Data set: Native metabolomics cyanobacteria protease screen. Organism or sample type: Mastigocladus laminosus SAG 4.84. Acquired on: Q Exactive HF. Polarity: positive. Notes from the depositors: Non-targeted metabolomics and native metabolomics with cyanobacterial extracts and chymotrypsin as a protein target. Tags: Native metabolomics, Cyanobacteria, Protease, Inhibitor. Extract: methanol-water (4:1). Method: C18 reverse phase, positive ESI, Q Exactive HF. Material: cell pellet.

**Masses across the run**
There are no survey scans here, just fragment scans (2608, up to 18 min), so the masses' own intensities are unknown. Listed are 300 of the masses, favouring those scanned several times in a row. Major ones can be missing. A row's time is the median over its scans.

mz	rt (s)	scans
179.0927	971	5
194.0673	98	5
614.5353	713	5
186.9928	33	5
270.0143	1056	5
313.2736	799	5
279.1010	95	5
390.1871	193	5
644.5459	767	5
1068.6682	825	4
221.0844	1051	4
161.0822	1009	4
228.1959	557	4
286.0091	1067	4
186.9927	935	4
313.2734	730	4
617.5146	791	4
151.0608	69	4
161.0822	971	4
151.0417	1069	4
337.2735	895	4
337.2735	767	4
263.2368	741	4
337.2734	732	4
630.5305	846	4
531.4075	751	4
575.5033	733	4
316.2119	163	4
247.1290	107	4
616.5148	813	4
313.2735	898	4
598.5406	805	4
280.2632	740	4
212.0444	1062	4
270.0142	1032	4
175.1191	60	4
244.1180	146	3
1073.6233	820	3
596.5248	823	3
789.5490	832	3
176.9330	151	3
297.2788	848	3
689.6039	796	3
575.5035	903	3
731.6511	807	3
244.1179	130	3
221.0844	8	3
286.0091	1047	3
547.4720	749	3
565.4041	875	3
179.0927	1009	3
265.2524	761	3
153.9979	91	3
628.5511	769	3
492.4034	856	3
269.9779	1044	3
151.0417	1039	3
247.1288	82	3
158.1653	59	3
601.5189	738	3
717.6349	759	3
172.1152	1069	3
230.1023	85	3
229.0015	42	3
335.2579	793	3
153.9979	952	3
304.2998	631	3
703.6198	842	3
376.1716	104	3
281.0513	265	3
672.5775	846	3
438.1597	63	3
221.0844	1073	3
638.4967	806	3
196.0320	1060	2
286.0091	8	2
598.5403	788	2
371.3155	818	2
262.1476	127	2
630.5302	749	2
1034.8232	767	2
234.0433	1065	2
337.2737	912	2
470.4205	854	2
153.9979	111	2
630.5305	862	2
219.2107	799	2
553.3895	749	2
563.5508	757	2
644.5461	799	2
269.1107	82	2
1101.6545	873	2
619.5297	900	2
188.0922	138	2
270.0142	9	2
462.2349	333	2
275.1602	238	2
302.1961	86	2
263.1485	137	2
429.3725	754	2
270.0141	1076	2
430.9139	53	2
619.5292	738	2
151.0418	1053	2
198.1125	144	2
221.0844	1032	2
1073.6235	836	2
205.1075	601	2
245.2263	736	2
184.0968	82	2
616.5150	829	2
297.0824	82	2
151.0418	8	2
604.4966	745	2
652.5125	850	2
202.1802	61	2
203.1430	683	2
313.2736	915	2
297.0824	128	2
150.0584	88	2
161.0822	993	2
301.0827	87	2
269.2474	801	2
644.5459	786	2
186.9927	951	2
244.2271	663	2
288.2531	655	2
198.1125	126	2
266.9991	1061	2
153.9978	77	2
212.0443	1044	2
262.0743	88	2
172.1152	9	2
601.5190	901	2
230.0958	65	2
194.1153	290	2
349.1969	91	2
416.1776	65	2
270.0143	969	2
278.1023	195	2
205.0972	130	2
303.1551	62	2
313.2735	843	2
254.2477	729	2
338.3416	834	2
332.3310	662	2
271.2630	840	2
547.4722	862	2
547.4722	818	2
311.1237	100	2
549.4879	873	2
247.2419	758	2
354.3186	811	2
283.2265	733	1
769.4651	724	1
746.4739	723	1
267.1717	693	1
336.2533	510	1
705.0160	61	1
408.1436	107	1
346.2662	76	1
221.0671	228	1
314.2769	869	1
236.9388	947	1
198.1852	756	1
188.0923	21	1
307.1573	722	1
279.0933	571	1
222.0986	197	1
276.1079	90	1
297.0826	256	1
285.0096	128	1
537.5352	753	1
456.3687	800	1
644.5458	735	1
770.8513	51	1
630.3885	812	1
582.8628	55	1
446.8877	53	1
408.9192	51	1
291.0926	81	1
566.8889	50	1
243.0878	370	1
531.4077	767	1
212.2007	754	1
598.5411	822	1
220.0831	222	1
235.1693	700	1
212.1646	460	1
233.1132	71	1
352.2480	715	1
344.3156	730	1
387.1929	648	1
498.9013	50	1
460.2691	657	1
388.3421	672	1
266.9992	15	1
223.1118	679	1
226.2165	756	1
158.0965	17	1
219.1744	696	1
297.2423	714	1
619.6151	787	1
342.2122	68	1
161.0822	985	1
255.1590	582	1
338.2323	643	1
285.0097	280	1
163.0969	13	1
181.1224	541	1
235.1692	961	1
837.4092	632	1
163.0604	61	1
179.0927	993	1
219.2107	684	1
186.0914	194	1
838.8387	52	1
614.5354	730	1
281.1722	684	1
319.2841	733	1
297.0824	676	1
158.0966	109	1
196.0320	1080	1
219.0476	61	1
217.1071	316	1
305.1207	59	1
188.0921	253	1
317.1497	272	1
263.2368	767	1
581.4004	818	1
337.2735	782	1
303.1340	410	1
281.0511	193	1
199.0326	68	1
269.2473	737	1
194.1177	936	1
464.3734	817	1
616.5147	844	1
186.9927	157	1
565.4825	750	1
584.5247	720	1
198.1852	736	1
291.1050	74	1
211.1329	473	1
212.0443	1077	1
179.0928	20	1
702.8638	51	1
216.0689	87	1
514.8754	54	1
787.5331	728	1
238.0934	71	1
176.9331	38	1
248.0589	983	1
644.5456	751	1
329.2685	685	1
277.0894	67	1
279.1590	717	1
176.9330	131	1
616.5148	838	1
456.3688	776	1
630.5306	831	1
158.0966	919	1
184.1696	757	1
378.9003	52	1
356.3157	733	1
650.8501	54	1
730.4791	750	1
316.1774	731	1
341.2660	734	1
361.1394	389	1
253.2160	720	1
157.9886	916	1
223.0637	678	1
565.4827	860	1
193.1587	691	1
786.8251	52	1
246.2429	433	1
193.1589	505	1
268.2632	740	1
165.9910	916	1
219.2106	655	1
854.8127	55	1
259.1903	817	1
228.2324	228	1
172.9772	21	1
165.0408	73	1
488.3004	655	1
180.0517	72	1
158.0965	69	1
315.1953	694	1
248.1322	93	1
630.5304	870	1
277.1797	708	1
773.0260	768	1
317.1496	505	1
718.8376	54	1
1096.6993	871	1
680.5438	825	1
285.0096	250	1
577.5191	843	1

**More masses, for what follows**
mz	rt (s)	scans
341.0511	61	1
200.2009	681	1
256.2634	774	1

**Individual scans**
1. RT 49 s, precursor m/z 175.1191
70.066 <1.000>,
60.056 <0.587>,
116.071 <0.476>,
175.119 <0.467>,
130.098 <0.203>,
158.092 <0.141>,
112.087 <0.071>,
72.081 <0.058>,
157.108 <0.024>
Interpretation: C6H14N4O2, seen as [M+H]+. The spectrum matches Arginine, N=C(N)NCCCC(N)C(=O)O (MSI level 2). Class: Carboxylic acids and derivatives.
Peak formulas, by exact mass:
m/z 70.066 C4H8N+
m/z 72.081 C4H10N+
m/z 112.087 C5H10N3+ (CH5NO2 lost)
m/z 116.071 C5H10NO2+ from *CCCC(N)C(=O)O
m/z 130.098 C5H12N3O+ (CH3NO lost)
m/z 157.108 C6H13N4O+ (H2O lost)
m/z 158.092 C6H12N3O2+ (NH3 lost)
m/z 175.119 C6H15N4O2+ precursor

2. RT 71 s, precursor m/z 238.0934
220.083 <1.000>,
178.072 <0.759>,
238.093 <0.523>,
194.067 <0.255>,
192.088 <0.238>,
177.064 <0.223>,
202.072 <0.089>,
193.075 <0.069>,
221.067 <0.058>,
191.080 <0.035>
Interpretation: C9H11N5O3, seen as [M+H]+. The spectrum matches Biopterin, CC(O)C(O)c1cnc2[nH]c(N)nc(=O)c2n1 (MSI level 2). (Organoheterocyclic compounds > Pteridines and derivatives).
Peak formulas, by exact mass:
m/z 177.064 C7H7N5O+•
m/z 178.072 C7H8N5O+ (C2H4O2 lost)
m/z 192.088 C8H10N5O+ (CH2O2 lost)
m/z 194.067 C7H8N5O2+ (C2H4O lost)
m/z 202.072 C9H8N5O+ (2 H2O lost)
m/z 220.083 C9H10N5O2+ (H2O lost)
m/z 221.067 C9H9N4O3+ (NH3 lost)
m/z 238.093 C9H12N5O3+ precursor

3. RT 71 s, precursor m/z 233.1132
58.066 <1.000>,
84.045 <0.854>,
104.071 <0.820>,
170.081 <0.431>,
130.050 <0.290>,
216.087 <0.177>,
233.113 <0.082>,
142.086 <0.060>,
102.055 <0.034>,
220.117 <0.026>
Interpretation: [M+H]+ of C9H16N2O5, probably gamma-Glutamyl-2-aminobutyric acid, CCC(NC(=O)CCC(N)C(=O)O)C(=O)O. Estimated probability 0.83. Likely class: Carboxylic acids and derivatives.
Possible structures for C9H16N2O5 [M+H]+ (probability):
0.83 gamma-Glutamyl-2-aminobutyric acid, CCC(NC(=O)CCC(N)C(=O)O)C(=O)O
0.17 not listed
Peak formulas, by exact mass:
m/z 58.066 C3H8N+
m/z 84.045 C4H6NO+
m/z 104.071 C4H10NO2+
m/z 130.050 C5H8NO3+
m/z 142.086 C7H12NO2+ (C2H5NO3 lost)
m/z 170.081 C8H12NO3+ (CH5NO2 lost)
m/z 216.087 C9H14NO5+ (NH3 lost)
m/z 233.113 C9H17N2O5+ precursor

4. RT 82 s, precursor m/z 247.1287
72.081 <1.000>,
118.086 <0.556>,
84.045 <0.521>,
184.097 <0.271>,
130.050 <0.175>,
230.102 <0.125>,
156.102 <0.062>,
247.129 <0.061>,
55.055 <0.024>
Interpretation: [M+H]+ of C10H18N2O5, probably gamma-glutamylvaline, CC(C)C(NC(=O)CCC(N)C(=O)O)C(=O)O. Estimated probability 0.71. Likely class: Carboxylic acids and derivatives.
Possible structures for C10H18N2O5 [M+H]+ (probability):
0.71 gamma-glutamylvaline, CC(C)C(NC(=O)CCC(N)C(=O)O)C(=O)O
0.04 2-amino-5-[[(1S)-1-carboxybutyl]amino]-5-oxopentanoic acid, CCCC(NC(=O)CCC(N)C(=O)O)C(=O)O
0.25 not listed
Peak formulas, by exact mass:
m/z 72.081 C4H10N+ valine immonium
m/z 84.045 C4H6NO+
m/z 118.086 C5H12NO2+ from *NC(C(=O)O)C(C)C
m/z 130.050 C5H8NO3+ from *C(=O)CCC(N)C(=O)O
m/z 156.102 C8H14NO2+ (C2H5NO3 lost)
m/z 184.097 C9H14NO3+ (CH5NO2 lost)
m/z 230.102 C10H16NO5+ (NH3 lost)
m/z 247.129 C10H19N2O5+ precursor

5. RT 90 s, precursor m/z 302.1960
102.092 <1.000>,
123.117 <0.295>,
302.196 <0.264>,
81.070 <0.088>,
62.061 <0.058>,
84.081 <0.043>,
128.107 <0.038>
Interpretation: Tentatively CC1(C)CC(OC(=O)CCC(=O)O)CC(C)(C)N1CCO (C15H27NO5, [M+H]+). Estimated probability 0.65.
Possible structures for C15H27NO5 [M+H]+ (probability):
0.65 CC1(C)CC(OC(=O)CCC(=O)O)CC(C)(C)N1CCO
0.05 CC1(C)CC(O)CC(C)(C)N1CCOC(=O)CCC(=O)O
0.04 CCON1C(C)(C)CC(OC(=O)CCC(=O)O)CC1(C)C
0.03 CC(O)N1C(C)(C)CC(OC(=O)CCC(=O)O)CC1(C)C
0.23 not listed
Peak formulas, by exact mass:
m/z 62.061 C2H8NO+
m/z 81.070 C6H9+
m/z 84.081 C5H10N+
m/z 102.092 C5H12NO+
m/z 123.117 C9H15+
m/z 302.196 C15H28NO5+ precursor

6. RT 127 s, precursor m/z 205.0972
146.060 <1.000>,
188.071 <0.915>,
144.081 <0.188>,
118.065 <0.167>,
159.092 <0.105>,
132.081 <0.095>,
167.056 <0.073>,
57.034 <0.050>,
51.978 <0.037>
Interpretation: [M+H]+ of Tryptophan (C11H12N2O2); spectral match. NC(Cc1c[nH]c2ccccc12)C(=O)O The isomer O=C(O)CNCc1c[nH]c2ccccc12 fits about as well.
Peak formulas, by exact mass:
m/z 118.065 C8H8N+ (C3H5NO2 lost)
m/z 132.081 C9H10N+ (C2H3NO2 lost)
m/z 144.081 C10H10N+ (CH3NO2 lost)
m/z 146.060 C9H8NO+ (C2H5NO lost)
m/z 159.092 C10H11N2+ (CH2O2 lost)
m/z 188.071 C11H10NO2+ (NH3 lost)

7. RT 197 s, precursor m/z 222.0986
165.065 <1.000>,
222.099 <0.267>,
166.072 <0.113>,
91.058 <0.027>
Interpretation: Tentatively Isosepiapterin, CCC(=O)C1=Nc2c([nH]c(N)nc2=O)NC1 (C9H11N5O2, [M+H]+). Estimated probability 0.61. Likely class: Pteridines and derivatives.
Possible structures (probability):
0.61 Isosepiapterin, CCC(=O)C1=Nc2c([nH]c(N)nc2=O)NC1 as [M+H]+
0.08 Dihydrobiopterin, CC(O)C(O)C1=Nc2c([nH]c(N)nc2=O)NC1 as [M+H-H2O]+
0.31 not listed
Peak formulas, by exact mass:
m/z 165.065 C6H7N5O+•
m/z 166.072 C6H8N5O+ (C3H4O lost)
m/z 222.099 C9H12N5O2+ precursor

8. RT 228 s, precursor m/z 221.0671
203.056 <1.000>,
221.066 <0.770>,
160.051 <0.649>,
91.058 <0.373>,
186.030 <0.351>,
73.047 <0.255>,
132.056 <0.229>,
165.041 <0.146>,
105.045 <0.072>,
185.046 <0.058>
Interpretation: 6-propionylpteridine-2,4(1H,3H)-dione, C9H8N4O3, [M+H]+, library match (level 2). SMILES CCC(=O)c1cnc2[nH]c(=O)[nH]c(=O)c2n1. (Organoheterocyclic compounds / Pteridines and derivatives).
Peak formulas, by exact mass:
m/z 105.045 C6H5N2+
m/z 132.056 C7H6N3+ (C2H3NO3 lost)
m/z 160.051 C8H6N3O+ (CH3NO2 lost)
m/z 165.041 C6H5N4O2+ from *c1cnc2[nH]c(=O)[nH]c(=O)c2n1
m/z 185.046 C9H5N4O+ (2 H2O lost)
m/z 203.056 C9H7N4O2+ (H2O lost)
m/z 221.066 C9H9N4O3+ precursor

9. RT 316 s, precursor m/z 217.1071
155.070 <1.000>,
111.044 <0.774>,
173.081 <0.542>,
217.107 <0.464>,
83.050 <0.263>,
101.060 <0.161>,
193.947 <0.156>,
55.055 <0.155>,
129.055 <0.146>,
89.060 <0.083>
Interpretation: Tentatively Lactone G (AA-DEG), O=C1CCCCC(=O)OCCOCCO1 (C10H16O5, [M+H]+). Estimated probability 0.61.
Possible structures for C10H16O5 [M+H]+ (probability):
0.61 Lactone G (AA-DEG), O=C1CCCCC(=O)OCCOCCO1
0.39 not listed
Peak formulas, by exact mass:
m/z 55.055 C4H7+
m/z 83.050 C5H7O+
m/z 89.060 C4H9O2+
m/z 101.060 C5H9O2+
m/z 111.044 C6H7O2+
m/z 129.055 C6H9O3+ (C4H8O2 lost)
m/z 155.070 C8H11O3+ (C2H6O2 lost)
m/z 173.081 C8H13O4+ (C2H4O lost)
m/z 217.107 C10H17O5+ precursor

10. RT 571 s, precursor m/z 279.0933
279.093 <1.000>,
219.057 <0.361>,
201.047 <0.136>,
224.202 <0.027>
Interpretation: Best structure, with high confidence: Triphenylphosphine oxide, O=P(c1ccccc1)(c1ccccc1)c1ccccc1 (C18H15OP, [M+H]+).

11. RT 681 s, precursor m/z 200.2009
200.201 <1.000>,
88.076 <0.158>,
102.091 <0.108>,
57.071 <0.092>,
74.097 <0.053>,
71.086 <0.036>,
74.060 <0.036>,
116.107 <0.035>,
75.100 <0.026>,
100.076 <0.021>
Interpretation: [M+H]+ of C12H25NO; probably Dodecanamide, CCCCCCCCCCCC(N)=O or a near isomer. Estimated probability 0.74. Likely class: Fatty Acyls.
Peak formulas, by exact mass:
m/z 57.071 C4H9+
m/z 71.086 C5H11+
m/z 74.060 C3H8NO+
m/z 74.097 C4H12N+
m/z 88.076 C4H10NO+
m/z 100.076 C5H10NO+
m/z 102.091 C5H12NO+ (C7H14 lost)
m/z 116.107 C6H14NO+ (C6H12 lost)
m/z 200.201 C12H26NO+ precursor

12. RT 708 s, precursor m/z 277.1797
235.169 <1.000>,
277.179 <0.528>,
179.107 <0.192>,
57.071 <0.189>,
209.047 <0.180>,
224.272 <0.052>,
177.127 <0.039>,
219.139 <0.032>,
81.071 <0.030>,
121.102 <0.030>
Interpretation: [M+H]+ of C17H24O3; a weak lead is (2,6-ditert-butyl-4-formylphenyl) acetate, CC(=O)Oc1c(C(C)(C)C)cc(C=O)cc1C(C)(C)C or something close to it. Estimated probability 0.50.
Possible structures for C17H24O3 [M+H]+ (probability):
0.21 (2,6-ditert-butyl-4-formylphenyl) acetate, CC(=O)Oc1c(C(C)(C)C)cc(C=O)cc1C(C)(C)C
0.05 (2,4-ditert-butyl-6-formylphenyl) acetate, CC(=O)Oc1c(C=O)cc(C(C)(C)C)cc1C(C)(C)C
0.03 (3,6-ditert-butyl-2-formylphenyl) acetate, CC(=O)Oc1c(C(C)(C)C)ccc(C(C)(C)C)c1C=O
0.03 CC(=O)OC=C1C=C(C(C)(C)C)C(=O)C(C(C)(C)C)=C1
0.68 not listed
Peak formulas, by exact mass:
m/z 57.071 C4H9+
m/z 179.107 C11H15O2+ (C6H10O lost)
m/z 235.169 C15H23O2+ (C2H2O lost)
m/z 277.179 C17H25O3+ precursor

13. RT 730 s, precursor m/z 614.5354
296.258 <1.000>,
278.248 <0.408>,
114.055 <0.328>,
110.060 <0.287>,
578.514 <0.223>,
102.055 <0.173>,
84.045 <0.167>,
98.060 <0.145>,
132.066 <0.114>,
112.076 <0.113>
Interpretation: A weak lead: Cer 36:1;O5, C36H71NO6, [M+H]+. Estimated probability 0.81.
Peak formulas, by exact mass:
m/z 84.045 C4H6NO+
m/z 98.060 C5H8NO+
m/z 102.055 C4H8NO2+
m/z 110.060 C6H8NO+
m/z 112.076 C6H10NO+
m/z 114.055 C5H8NO2+
m/z 132.066 C5H10NO3+
m/z 296.258 C18H34NO2+

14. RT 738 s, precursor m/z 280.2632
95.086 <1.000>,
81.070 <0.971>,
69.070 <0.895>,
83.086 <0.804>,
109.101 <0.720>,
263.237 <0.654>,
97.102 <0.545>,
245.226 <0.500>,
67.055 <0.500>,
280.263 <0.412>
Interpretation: A weak lead: FA 18:2 amide, C18H33NO, [M+H]+. Estimated probability 0.66.
Peak formulas, by exact mass:
m/z 67.055 C5H7+
m/z 69.070 C5H9+
m/z 81.070 C6H9+
m/z 83.086 C6H11+
m/z 95.086 C7H11+
m/z 97.102 C7H13+
m/z 109.101 C8H13+
m/z 245.226 C18H29+ (H2O + NH3 lost)
m/z 263.237 C18H31O+ (NH3 lost)
m/z 280.263 C18H34NO+ precursor

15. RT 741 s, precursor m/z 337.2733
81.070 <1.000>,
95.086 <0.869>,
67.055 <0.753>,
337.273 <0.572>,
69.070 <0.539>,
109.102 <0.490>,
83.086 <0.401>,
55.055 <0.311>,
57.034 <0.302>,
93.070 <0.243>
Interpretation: [M+H-H2O]+ of MG 18:2, C21H38O4. Estimated probability 0.91.
Peak formulas, by exact mass:
m/z 55.055 C4H7+
m/z 57.034 C3H5O+
m/z 67.055 C5H7+
m/z 69.070 C5H9+
m/z 81.070 C6H9+
m/z 83.086 C6H11+
m/z 93.070 C7H9+
m/z 95.086 C7H11+
m/z 109.102 C8H13+
m/z 337.273 C21H37O3+ precursor

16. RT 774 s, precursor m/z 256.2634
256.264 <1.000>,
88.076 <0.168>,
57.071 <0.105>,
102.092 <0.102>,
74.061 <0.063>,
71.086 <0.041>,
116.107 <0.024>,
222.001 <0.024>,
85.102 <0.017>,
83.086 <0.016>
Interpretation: [M+H]+ of C16H33NO; probably Palmitamide, CCCCCCCCCCCCCCCC(N)=O or a near isomer. Estimated probability 0.86. Likely class: Fatty Acyls.
Peak formulas, by exact mass:
m/z 57.071 C4H9+
m/z 71.086 C5H11+
m/z 74.061 C3H8NO+
m/z 83.086 C6H11+
m/z 85.102 C6H13+
m/z 88.076 C4H10NO+
m/z 102.092 C5H12NO+
m/z 116.107 C6H14NO+
m/z 256.264 C16H34NO+ precursor

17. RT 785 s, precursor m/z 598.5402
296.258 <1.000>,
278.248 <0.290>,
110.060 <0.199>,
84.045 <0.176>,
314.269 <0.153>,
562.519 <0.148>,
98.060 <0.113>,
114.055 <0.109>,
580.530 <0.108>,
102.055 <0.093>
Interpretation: A weak lead: Cer 36:1;O4, C36H71NO5, [M+H]+. Estimated probability 0.82.
Peak formulas, by exact mass:
m/z 84.045 C4H6NO+
m/z 98.060 C5H8NO+
m/z 102.055 C4H8NO2+
m/z 110.060 C6H8NO+
m/z 114.055 C5H8NO2+
m/z 278.248 C18H32NO+
m/z 296.258 C18H34NO2+
m/z 314.269 C18H36NO3+
m/z 580.530 C36H70NO4+ (H2O lost)

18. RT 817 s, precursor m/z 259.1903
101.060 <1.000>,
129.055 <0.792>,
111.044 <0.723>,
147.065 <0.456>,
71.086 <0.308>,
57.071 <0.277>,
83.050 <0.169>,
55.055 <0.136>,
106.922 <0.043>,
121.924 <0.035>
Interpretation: [M+H]+ of C14H26O4; probably Mono(2-ethylhexyl) adipate, CCCCC(CC)COC(=O)CCCCC(=O)O or a near isomer. Estimated probability 0.83. Likely class: Fatty Acyls.
Possible structures for C14H26O4 [M+H]+ (probability):
0.40 Mono(2-ethylhexyl) adipate, CCCCC(CC)COC(=O)CCCCC(=O)O
0.04 Diisobutyl adipate, CC(C)COC(=O)CCCCC(=O)OCC(C)C
0.56 not listed
Peak formulas, by exact mass:
m/z 55.055 C4H7+
m/z 57.071 C4H9+
m/z 71.086 C5H11+
m/z 83.050 C5H7O+
m/z 101.060 C5H9O2+
m/z 111.044 C6H7O2+
m/z 129.055 C6H9O3+
m/z 147.065 C6H11O4+

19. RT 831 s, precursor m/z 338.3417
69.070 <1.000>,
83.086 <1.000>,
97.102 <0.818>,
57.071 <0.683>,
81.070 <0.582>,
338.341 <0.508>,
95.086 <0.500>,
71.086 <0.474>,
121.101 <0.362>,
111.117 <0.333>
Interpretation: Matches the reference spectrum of FA 22:1 amide: C22H43NO, ion [M+H]+.
Peak formulas, by exact mass:
m/z 57.071 C4H9+
m/z 69.070 C5H9+
m/z 71.086 C5H11+
m/z 81.070 C6H9+
m/z 83.086 C6H11+
m/z 95.086 C7H11+
m/z 97.102 C7H13+
m/z 111.117 C8H15+
m/z 121.101 C9H13+
m/z 338.341 C22H44NO+ precursor

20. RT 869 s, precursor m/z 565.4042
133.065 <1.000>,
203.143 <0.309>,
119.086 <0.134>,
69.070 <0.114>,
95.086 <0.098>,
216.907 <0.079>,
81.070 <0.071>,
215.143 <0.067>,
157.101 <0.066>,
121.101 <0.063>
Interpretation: [M+H]+ of C40H52O2, probably Canthaxanthin (Euglenanone), CC(C=CC=C(C)C=CC1=C(C)C(=O)CCC1(C)C)=CC=CC=C(C)C=CC=C(C)C=CC1=C(C)C(=O)CCC1(C)C. Estimated probability 0.73. Likely class: Prenol lipids.
Possible structures for C40H52O2 [M+H]+ (probability):
0.73 Canthaxanthin (Euglenanone), CC(C=CC=C(C)C=CC1=C(C)C(=O)CCC1(C)C)=CC=CC=C(C)C=CC=C(C)C=CC1=C(C)C(=O)CCC1(C)C
0.05 CC(C=CC=C(C)C=CC1=CC(=O)C(C)CC1(C)C)=CC=CC=C(C)C=CC=C(C)C=CC1=C(C)C(=O)CCC1(C)C
0.03 CC(C=CC=C(C)C=CC1=C(C)C(=O)CCC1(C)C)=CC=CC=C(C)C=CC=C(C)C=CC1C=C(C)C(=O)CC1(C)C
0.19 not listed
Peak formulas, by exact mass:
m/z 69.070 C5H9+
m/z 81.070 C6H9+
m/z 95.086 C7H11+
m/z 119.086 C9H11+
m/z 121.101 C9H13+
m/z 133.065 C9H9O+
m/z 157.101 C12H13+
m/z 203.143 C14H19O+ from *C=C(C)C=CC1=C(C)C(=O)CCC1(C)C
m/z 215.143 C15H19O+

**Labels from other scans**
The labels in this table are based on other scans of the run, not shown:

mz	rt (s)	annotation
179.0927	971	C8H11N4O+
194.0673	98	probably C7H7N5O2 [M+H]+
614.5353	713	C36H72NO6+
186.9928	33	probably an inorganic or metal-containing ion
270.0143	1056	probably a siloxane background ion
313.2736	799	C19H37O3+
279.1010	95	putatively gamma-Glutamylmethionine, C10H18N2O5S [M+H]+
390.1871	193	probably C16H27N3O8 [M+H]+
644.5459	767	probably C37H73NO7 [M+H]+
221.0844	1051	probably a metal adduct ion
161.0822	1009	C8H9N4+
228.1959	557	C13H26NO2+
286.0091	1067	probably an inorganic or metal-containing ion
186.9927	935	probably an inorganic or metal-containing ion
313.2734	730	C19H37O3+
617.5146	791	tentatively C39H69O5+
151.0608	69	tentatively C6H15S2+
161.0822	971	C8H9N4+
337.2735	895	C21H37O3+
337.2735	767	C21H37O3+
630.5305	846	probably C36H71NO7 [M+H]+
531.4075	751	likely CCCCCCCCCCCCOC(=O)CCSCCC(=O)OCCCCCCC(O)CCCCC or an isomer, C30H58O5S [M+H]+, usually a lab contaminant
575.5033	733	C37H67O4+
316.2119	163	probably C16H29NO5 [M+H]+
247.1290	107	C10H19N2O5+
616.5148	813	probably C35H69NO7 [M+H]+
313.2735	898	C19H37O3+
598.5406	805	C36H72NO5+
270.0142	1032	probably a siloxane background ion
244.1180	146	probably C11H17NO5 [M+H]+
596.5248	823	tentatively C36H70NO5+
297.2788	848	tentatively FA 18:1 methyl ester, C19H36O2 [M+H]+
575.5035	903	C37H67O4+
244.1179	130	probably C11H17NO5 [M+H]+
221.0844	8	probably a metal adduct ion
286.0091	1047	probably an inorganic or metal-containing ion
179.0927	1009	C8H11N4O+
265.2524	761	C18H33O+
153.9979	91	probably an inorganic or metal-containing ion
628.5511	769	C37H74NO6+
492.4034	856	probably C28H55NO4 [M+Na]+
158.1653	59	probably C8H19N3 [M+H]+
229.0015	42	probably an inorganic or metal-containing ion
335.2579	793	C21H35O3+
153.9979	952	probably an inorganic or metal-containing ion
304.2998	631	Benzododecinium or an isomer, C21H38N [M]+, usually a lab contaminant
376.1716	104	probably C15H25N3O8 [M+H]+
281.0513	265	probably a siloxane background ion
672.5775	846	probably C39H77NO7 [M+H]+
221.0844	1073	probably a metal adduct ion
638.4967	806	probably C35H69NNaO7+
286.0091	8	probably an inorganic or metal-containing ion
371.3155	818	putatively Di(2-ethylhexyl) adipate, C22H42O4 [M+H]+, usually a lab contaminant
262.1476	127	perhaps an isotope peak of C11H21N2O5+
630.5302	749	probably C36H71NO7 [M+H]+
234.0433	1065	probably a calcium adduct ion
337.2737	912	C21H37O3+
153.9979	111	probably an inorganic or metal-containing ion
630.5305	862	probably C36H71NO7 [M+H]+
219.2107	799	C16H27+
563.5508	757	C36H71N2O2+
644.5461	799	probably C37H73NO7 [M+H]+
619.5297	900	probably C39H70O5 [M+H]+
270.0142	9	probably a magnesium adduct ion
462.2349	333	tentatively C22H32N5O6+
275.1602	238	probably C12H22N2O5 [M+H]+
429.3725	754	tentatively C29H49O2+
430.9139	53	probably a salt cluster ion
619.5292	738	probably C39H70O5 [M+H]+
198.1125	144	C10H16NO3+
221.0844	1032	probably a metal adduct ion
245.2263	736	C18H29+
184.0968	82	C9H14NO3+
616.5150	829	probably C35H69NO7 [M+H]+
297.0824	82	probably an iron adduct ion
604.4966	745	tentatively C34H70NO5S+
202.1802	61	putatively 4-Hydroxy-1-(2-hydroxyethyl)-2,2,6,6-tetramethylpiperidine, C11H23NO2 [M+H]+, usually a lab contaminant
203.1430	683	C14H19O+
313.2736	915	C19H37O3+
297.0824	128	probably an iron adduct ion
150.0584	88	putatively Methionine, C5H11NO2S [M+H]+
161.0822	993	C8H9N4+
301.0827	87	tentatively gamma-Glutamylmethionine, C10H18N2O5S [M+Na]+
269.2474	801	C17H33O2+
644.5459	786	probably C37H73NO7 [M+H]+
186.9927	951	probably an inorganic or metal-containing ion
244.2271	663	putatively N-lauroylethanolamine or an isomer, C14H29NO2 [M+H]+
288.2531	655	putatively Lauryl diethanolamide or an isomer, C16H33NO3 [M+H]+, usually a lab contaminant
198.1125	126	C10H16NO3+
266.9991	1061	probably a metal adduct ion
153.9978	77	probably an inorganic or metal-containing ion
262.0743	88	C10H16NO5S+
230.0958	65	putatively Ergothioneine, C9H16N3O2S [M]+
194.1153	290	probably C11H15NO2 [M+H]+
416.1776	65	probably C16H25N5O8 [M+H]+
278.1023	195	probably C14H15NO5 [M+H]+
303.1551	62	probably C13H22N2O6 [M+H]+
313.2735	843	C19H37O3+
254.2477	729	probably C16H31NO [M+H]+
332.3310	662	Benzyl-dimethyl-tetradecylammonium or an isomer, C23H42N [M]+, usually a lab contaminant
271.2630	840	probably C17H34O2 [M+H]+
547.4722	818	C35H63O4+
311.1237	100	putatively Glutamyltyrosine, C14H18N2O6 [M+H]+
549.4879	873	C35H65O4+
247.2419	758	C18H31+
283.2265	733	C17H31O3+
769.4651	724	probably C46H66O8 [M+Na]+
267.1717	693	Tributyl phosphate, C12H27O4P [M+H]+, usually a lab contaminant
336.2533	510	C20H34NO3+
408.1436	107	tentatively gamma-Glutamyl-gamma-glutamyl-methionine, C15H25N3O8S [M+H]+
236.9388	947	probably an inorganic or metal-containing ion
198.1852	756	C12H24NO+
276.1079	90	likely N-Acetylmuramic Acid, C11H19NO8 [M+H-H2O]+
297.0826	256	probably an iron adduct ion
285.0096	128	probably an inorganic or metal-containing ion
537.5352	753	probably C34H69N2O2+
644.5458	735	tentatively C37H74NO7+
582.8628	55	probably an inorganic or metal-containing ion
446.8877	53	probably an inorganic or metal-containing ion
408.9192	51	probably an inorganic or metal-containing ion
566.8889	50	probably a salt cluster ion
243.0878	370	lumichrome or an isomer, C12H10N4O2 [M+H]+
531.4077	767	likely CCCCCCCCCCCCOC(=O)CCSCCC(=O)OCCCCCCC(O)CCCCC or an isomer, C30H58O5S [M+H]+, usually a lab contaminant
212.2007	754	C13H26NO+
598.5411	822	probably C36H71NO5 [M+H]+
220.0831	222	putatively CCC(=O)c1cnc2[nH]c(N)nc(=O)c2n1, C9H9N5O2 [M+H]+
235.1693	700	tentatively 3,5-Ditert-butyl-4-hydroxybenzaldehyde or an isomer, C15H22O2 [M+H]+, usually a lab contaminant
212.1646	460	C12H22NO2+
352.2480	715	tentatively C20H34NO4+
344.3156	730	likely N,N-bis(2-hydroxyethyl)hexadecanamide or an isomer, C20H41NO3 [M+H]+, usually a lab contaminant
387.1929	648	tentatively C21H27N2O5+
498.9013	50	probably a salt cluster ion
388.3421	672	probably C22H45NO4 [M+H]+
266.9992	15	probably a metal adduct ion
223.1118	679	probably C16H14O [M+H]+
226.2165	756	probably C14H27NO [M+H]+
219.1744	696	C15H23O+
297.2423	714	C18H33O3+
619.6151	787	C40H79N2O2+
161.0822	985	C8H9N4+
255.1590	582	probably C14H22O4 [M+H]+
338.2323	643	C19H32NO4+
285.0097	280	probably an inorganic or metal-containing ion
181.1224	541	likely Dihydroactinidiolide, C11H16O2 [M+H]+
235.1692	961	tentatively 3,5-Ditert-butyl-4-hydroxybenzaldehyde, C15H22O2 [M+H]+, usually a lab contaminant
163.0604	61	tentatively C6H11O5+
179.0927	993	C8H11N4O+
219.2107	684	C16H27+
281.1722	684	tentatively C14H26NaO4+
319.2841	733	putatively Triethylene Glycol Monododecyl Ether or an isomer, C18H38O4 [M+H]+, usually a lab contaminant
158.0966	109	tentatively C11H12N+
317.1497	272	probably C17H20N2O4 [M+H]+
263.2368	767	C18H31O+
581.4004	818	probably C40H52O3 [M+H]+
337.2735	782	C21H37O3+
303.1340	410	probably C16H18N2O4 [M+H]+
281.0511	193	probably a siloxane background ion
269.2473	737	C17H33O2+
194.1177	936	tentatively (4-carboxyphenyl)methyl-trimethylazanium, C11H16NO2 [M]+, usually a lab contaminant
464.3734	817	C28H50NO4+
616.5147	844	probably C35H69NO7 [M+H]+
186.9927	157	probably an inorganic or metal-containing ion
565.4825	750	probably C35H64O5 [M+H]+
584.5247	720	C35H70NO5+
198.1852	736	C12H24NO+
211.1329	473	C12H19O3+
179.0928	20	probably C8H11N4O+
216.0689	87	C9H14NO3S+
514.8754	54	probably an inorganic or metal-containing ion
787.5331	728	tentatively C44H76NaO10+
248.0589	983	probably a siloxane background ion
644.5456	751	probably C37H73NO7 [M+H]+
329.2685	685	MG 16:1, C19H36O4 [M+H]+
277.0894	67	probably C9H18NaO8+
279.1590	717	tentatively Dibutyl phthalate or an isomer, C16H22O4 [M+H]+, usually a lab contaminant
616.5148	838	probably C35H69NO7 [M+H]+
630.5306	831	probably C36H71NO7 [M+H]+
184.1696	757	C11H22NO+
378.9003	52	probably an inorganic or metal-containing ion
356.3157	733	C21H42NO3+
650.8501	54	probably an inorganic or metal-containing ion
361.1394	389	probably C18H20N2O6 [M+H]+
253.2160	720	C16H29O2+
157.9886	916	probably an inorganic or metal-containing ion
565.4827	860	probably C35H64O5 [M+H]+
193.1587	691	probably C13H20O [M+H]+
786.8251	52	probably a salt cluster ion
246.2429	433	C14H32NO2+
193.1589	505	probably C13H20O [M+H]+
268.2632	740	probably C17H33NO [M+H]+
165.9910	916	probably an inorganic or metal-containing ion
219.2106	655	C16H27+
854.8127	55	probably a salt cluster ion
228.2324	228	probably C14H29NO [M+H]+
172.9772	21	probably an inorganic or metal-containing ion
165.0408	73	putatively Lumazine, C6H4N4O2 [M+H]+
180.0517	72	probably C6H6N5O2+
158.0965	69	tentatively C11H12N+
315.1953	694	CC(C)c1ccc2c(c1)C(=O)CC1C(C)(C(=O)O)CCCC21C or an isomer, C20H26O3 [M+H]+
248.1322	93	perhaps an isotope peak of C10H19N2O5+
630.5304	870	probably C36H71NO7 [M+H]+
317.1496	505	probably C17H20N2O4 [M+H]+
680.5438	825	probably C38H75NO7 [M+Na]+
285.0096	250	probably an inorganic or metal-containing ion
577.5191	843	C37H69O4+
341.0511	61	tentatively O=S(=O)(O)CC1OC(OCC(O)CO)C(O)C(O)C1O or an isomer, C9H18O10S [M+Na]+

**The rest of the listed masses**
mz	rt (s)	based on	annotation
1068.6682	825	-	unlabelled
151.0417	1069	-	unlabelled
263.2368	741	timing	probably [M+H-NH3]+ of the molecule that gives 280.2632 (tentatively FA 18:2 amide)
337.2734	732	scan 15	MG 18:2, C21H38O4 [M+H-H2O]+
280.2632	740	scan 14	tentatively FA 18:2 amide, C18H33NO [M+H]+
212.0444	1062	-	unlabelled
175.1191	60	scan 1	putatively Arginine, C6H14N4O2 [M+H]+
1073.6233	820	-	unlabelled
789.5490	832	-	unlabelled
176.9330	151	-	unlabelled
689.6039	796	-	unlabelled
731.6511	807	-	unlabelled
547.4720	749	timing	probably [M+H-H2O]+ of the molecule that gives 565.4825 (C35H64O5)
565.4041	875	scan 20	likely Canthaxanthin (Euglenanone), C40H52O2 [M+H]+
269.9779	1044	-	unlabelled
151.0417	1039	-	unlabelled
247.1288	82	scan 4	likely gamma-glutamylvaline, C10H18N2O5 [M+H]+
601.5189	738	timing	probably [M+H-H2O]+ of the molecule that gives 619.5292 (C39H70O5)
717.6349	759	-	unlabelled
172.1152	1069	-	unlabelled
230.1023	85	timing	probably [M+H-NH3]+ of the molecule that gives 247.1288 (likely gamma-glutamylvaline)
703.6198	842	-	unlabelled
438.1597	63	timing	probably [M+Na]+ of the molecule that gives 416.1776 (C16H25N5O8)
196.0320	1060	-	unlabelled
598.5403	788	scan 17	tentatively Cer 36:1;O4, C36H71NO5 [M+H]+
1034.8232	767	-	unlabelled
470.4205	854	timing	probably [M+H]+ of the molecule that gives 492.4034 (C28H55NO4)
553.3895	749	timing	probably [M+Na]+ of the molecule that gives 531.4075 (likely CCCCCCCCCCCCOC(=O)CCSCCC(=O)OCCCCCCC(O)CCCCC or an isomer), usually a lab contaminant
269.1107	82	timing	probably [M+Na]+ of the molecule that gives 247.1288 (likely gamma-glutamylvaline)
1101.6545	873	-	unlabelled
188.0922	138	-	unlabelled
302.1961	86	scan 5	tentatively CC1(C)CC(OC(=O)CCC(=O)O)CC(C)(C)N1CCO, C15H27NO5 [M+H]+, usually a lab contaminant
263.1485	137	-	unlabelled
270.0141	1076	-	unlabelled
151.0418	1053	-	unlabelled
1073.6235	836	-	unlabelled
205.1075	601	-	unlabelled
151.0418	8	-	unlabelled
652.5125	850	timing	probably [M+Na]+ of the molecule that gives 630.5305 (C36H71NO7)
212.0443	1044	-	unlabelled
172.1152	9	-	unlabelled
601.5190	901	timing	probably [M+H-H2O]+ of the molecule that gives 619.5297 (C39H70O5)
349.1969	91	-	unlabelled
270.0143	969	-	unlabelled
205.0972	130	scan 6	putatively Tryptophan or an isomer, C11H12N2O2 [M+H]+
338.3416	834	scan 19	putatively FA 22:1 amide, C22H43NO [M+H]+, usually a lab contaminant
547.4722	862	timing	probably [M+H-H2O]+ of the molecule that gives 565.4827 (C35H64O5)
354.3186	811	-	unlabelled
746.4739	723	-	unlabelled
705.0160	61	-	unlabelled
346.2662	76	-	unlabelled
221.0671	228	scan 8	putatively 6-propionylpteridine-2,4(1H,3H)-dione, C9H8N4O3 [M+H]+
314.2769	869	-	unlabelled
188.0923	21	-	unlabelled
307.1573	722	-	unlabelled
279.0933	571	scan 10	likely Triphenylphosphine oxide, C18H15OP [M+H]+, usually a lab contaminant
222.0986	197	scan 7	tentatively Isosepiapterin, C9H11N5O2 [M+H]+
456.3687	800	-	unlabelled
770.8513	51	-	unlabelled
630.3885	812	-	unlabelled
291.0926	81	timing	probably [M+2Na-H]+ of the molecule that gives 247.1288 (likely gamma-glutamylvaline)
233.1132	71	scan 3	likely gamma-Glutamyl-2-aminobutyric acid, C9H16N2O5 [M+H]+
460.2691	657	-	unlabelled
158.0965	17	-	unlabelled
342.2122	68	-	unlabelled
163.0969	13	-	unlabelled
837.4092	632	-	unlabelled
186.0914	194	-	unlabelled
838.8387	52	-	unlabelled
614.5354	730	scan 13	tentatively Cer 36:1;O5, C36H71NO6 [M+H]+
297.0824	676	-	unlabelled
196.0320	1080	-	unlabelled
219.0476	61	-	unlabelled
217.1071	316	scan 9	tentatively Lactone G (AA-DEG), C10H16O5 [M+H]+, usually a lab contaminant
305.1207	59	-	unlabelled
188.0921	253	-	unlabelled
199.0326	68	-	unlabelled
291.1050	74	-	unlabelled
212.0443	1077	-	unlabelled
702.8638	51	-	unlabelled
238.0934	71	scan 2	putatively Biopterin, C9H11N5O3 [M+H]+
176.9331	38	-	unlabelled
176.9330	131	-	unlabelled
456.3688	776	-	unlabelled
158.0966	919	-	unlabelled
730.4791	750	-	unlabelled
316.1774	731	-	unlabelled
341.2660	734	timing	probably [M+Na]+ of the molecule that gives 319.2841 (putatively Triethylene Glycol Monododecyl Ether or an isomer), usually a lab contaminant
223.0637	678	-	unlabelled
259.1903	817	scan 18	likely Mono(2-ethylhexyl) adipate or an isomer, C14H26O4 [M+H]+, usually a lab contaminant
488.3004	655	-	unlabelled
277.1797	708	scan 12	tentatively (2,6-ditert-butyl-4-formylphenyl) acetate or an isomer, C17H24O3 [M+H]+, usually a lab contaminant
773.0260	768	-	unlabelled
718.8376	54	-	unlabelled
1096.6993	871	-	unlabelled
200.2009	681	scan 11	likely Dodecanamide or an isomer, C12H25NO [M+H]+, usually a lab contaminant
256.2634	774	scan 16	likely Palmitamide or an isomer, C16H33NO [M+H]+, usually a lab contaminant

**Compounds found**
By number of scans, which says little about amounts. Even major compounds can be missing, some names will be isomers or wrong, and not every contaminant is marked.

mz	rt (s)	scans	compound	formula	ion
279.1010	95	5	putatively gamma-Glutamylmethionine	C10H18N2O5S	[M+H]+
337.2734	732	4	MG 18:2	C21H38O4	[M+H-H2O]+
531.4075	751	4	likely CCCCCCCCCCCCOC(=O)CCSCCC(=O)OCCCCCCC(O)CCCCC or an isomer, usually a lab contaminant	C30H58O5S	[M+H]+
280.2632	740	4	tentatively FA 18:2 amide	C18H33NO	[M+H]+
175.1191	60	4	putatively Arginine	C6H14N4O2	[M+H]+
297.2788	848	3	tentatively FA 18:1 methyl ester	C19H36O2	[M+H]+
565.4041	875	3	likely Canthaxanthin (Euglenanone)	C40H52O2	[M+H]+
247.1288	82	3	likely gamma-glutamylvaline	C10H18N2O5	[M+H]+
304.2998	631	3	Benzododecinium or an isomer, usually a lab contaminant	C21H38N	[M]+
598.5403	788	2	tentatively Cer 36:1;O4	C36H71NO5	[M+H]+
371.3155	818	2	putatively Di(2-ethylhexyl) adipate, usually a lab contaminant	C22H42O4	[M+H]+
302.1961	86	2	tentatively CC1(C)CC(OC(=O)CCC(=O)O)CC(C)(C)N1CCO, usually a lab contaminant	C15H27NO5	[M+H]+
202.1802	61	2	putatively 4-Hydroxy-1-(2-hydroxyethyl)-2,2,6,6-tetramethylpiperidine, usually a lab contaminant	C11H23NO2	[M+H]+
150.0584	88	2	putatively Methionine	C5H11NO2S	[M+H]+
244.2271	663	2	putatively N-lauroylethanolamine or an isomer	C14H29NO2	[M+H]+
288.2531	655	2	putatively Lauryl diethanolamide or an isomer, usually a lab contaminant	C16H33NO3	[M+H]+
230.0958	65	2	putatively Ergothioneine	C9H16N3O2S	[M]+
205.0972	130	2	putatively Tryptophan or an isomer	C11H12N2O2	[M+H]+
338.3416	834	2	putatively FA 22:1 amide, usually a lab contaminant	C22H43NO	[M+H]+
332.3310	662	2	Benzyl-dimethyl-tetradecylammonium or an isomer, usually a lab contaminant	C23H42N	[M]+
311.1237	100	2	putatively Glutamyltyrosine	C14H18N2O6	[M+H]+
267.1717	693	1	Tributyl phosphate, usually a lab contaminant	C12H27O4P	[M+H]+
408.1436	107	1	tentatively gamma-Glutamyl-gamma-glutamyl-methionine	C15H25N3O8S	[M+H]+
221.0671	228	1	putatively 6-propionylpteridine-2,4(1H,3H)-dione	C9H8N4O3	[M+H]+
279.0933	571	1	likely Triphenylphosphine oxide, usually a lab contaminant	C18H15OP	[M+H]+
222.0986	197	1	tentatively Isosepiapterin	C9H11N5O2	[M+H]+
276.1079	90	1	likely N-Acetylmuramic Acid	C11H19NO8	[M+H-H2O]+
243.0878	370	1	lumichrome or an isomer	C12H10N4O2	[M+H]+
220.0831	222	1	putatively CCC(=O)c1cnc2[nH]c(N)nc(=O)c2n1	C9H9N5O2	[M+H]+
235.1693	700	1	tentatively 3,5-Ditert-butyl-4-hydroxybenzaldehyde or an isomer, usually a lab contaminant	C15H22O2	[M+H]+
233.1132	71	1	likely gamma-Glutamyl-2-aminobutyric acid	C9H16N2O5	[M+H]+
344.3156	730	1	likely N,N-bis(2-hydroxyethyl)hexadecanamide or an isomer, usually a lab contaminant	C20H41NO3	[M+H]+
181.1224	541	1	likely Dihydroactinidiolide	C11H16O2	[M+H]+
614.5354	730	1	tentatively Cer 36:1;O5	C36H71NO6	[M+H]+
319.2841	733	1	putatively Triethylene Glycol Monododecyl Ether or an isomer, usually a lab contaminant	C18H38O4	[M+H]+
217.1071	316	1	tentatively Lactone G (AA-DEG), usually a lab contaminant	C10H16O5	[M+H]+
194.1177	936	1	tentatively (4-carboxyphenyl)methyl-trimethylazanium, usually a lab contaminant	C11H16NO2	[M]+
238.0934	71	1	putatively Biopterin	C9H11N5O3	[M+H]+
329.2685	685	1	MG 16:1	C19H36O4	[M+H]+
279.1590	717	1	tentatively Dibutyl phthalate or an isomer, usually a lab contaminant	C16H22O4	[M+H]+
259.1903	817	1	likely Mono(2-ethylhexyl) adipate or an isomer, usually a lab contaminant	C14H26O4	[M+H]+
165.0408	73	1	putatively Lumazine	C6H4N4O2	[M+H]+
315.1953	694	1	CC(C)c1ccc2c(c1)C(=O)CC1C(C)(C(=O)O)CCCC21C or an isomer	C20H26O3	[M+H]+
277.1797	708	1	tentatively (2,6-ditert-butyl-4-formylphenyl) acetate or an isomer, usually a lab contaminant	C17H24O3	[M+H]+
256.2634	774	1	likely Palmitamide or an isomer, usually a lab contaminant	C16H33NO	[M+H]+
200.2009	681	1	likely Dodecanamide or an isomer, usually a lab contaminant	C12H25NO	[M+H]+
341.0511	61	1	tentatively O=S(=O)(O)CC1OC(OCC(O)CO)C(O)C(O)C1O or an isomer	C9H18O10S	[M+Na]+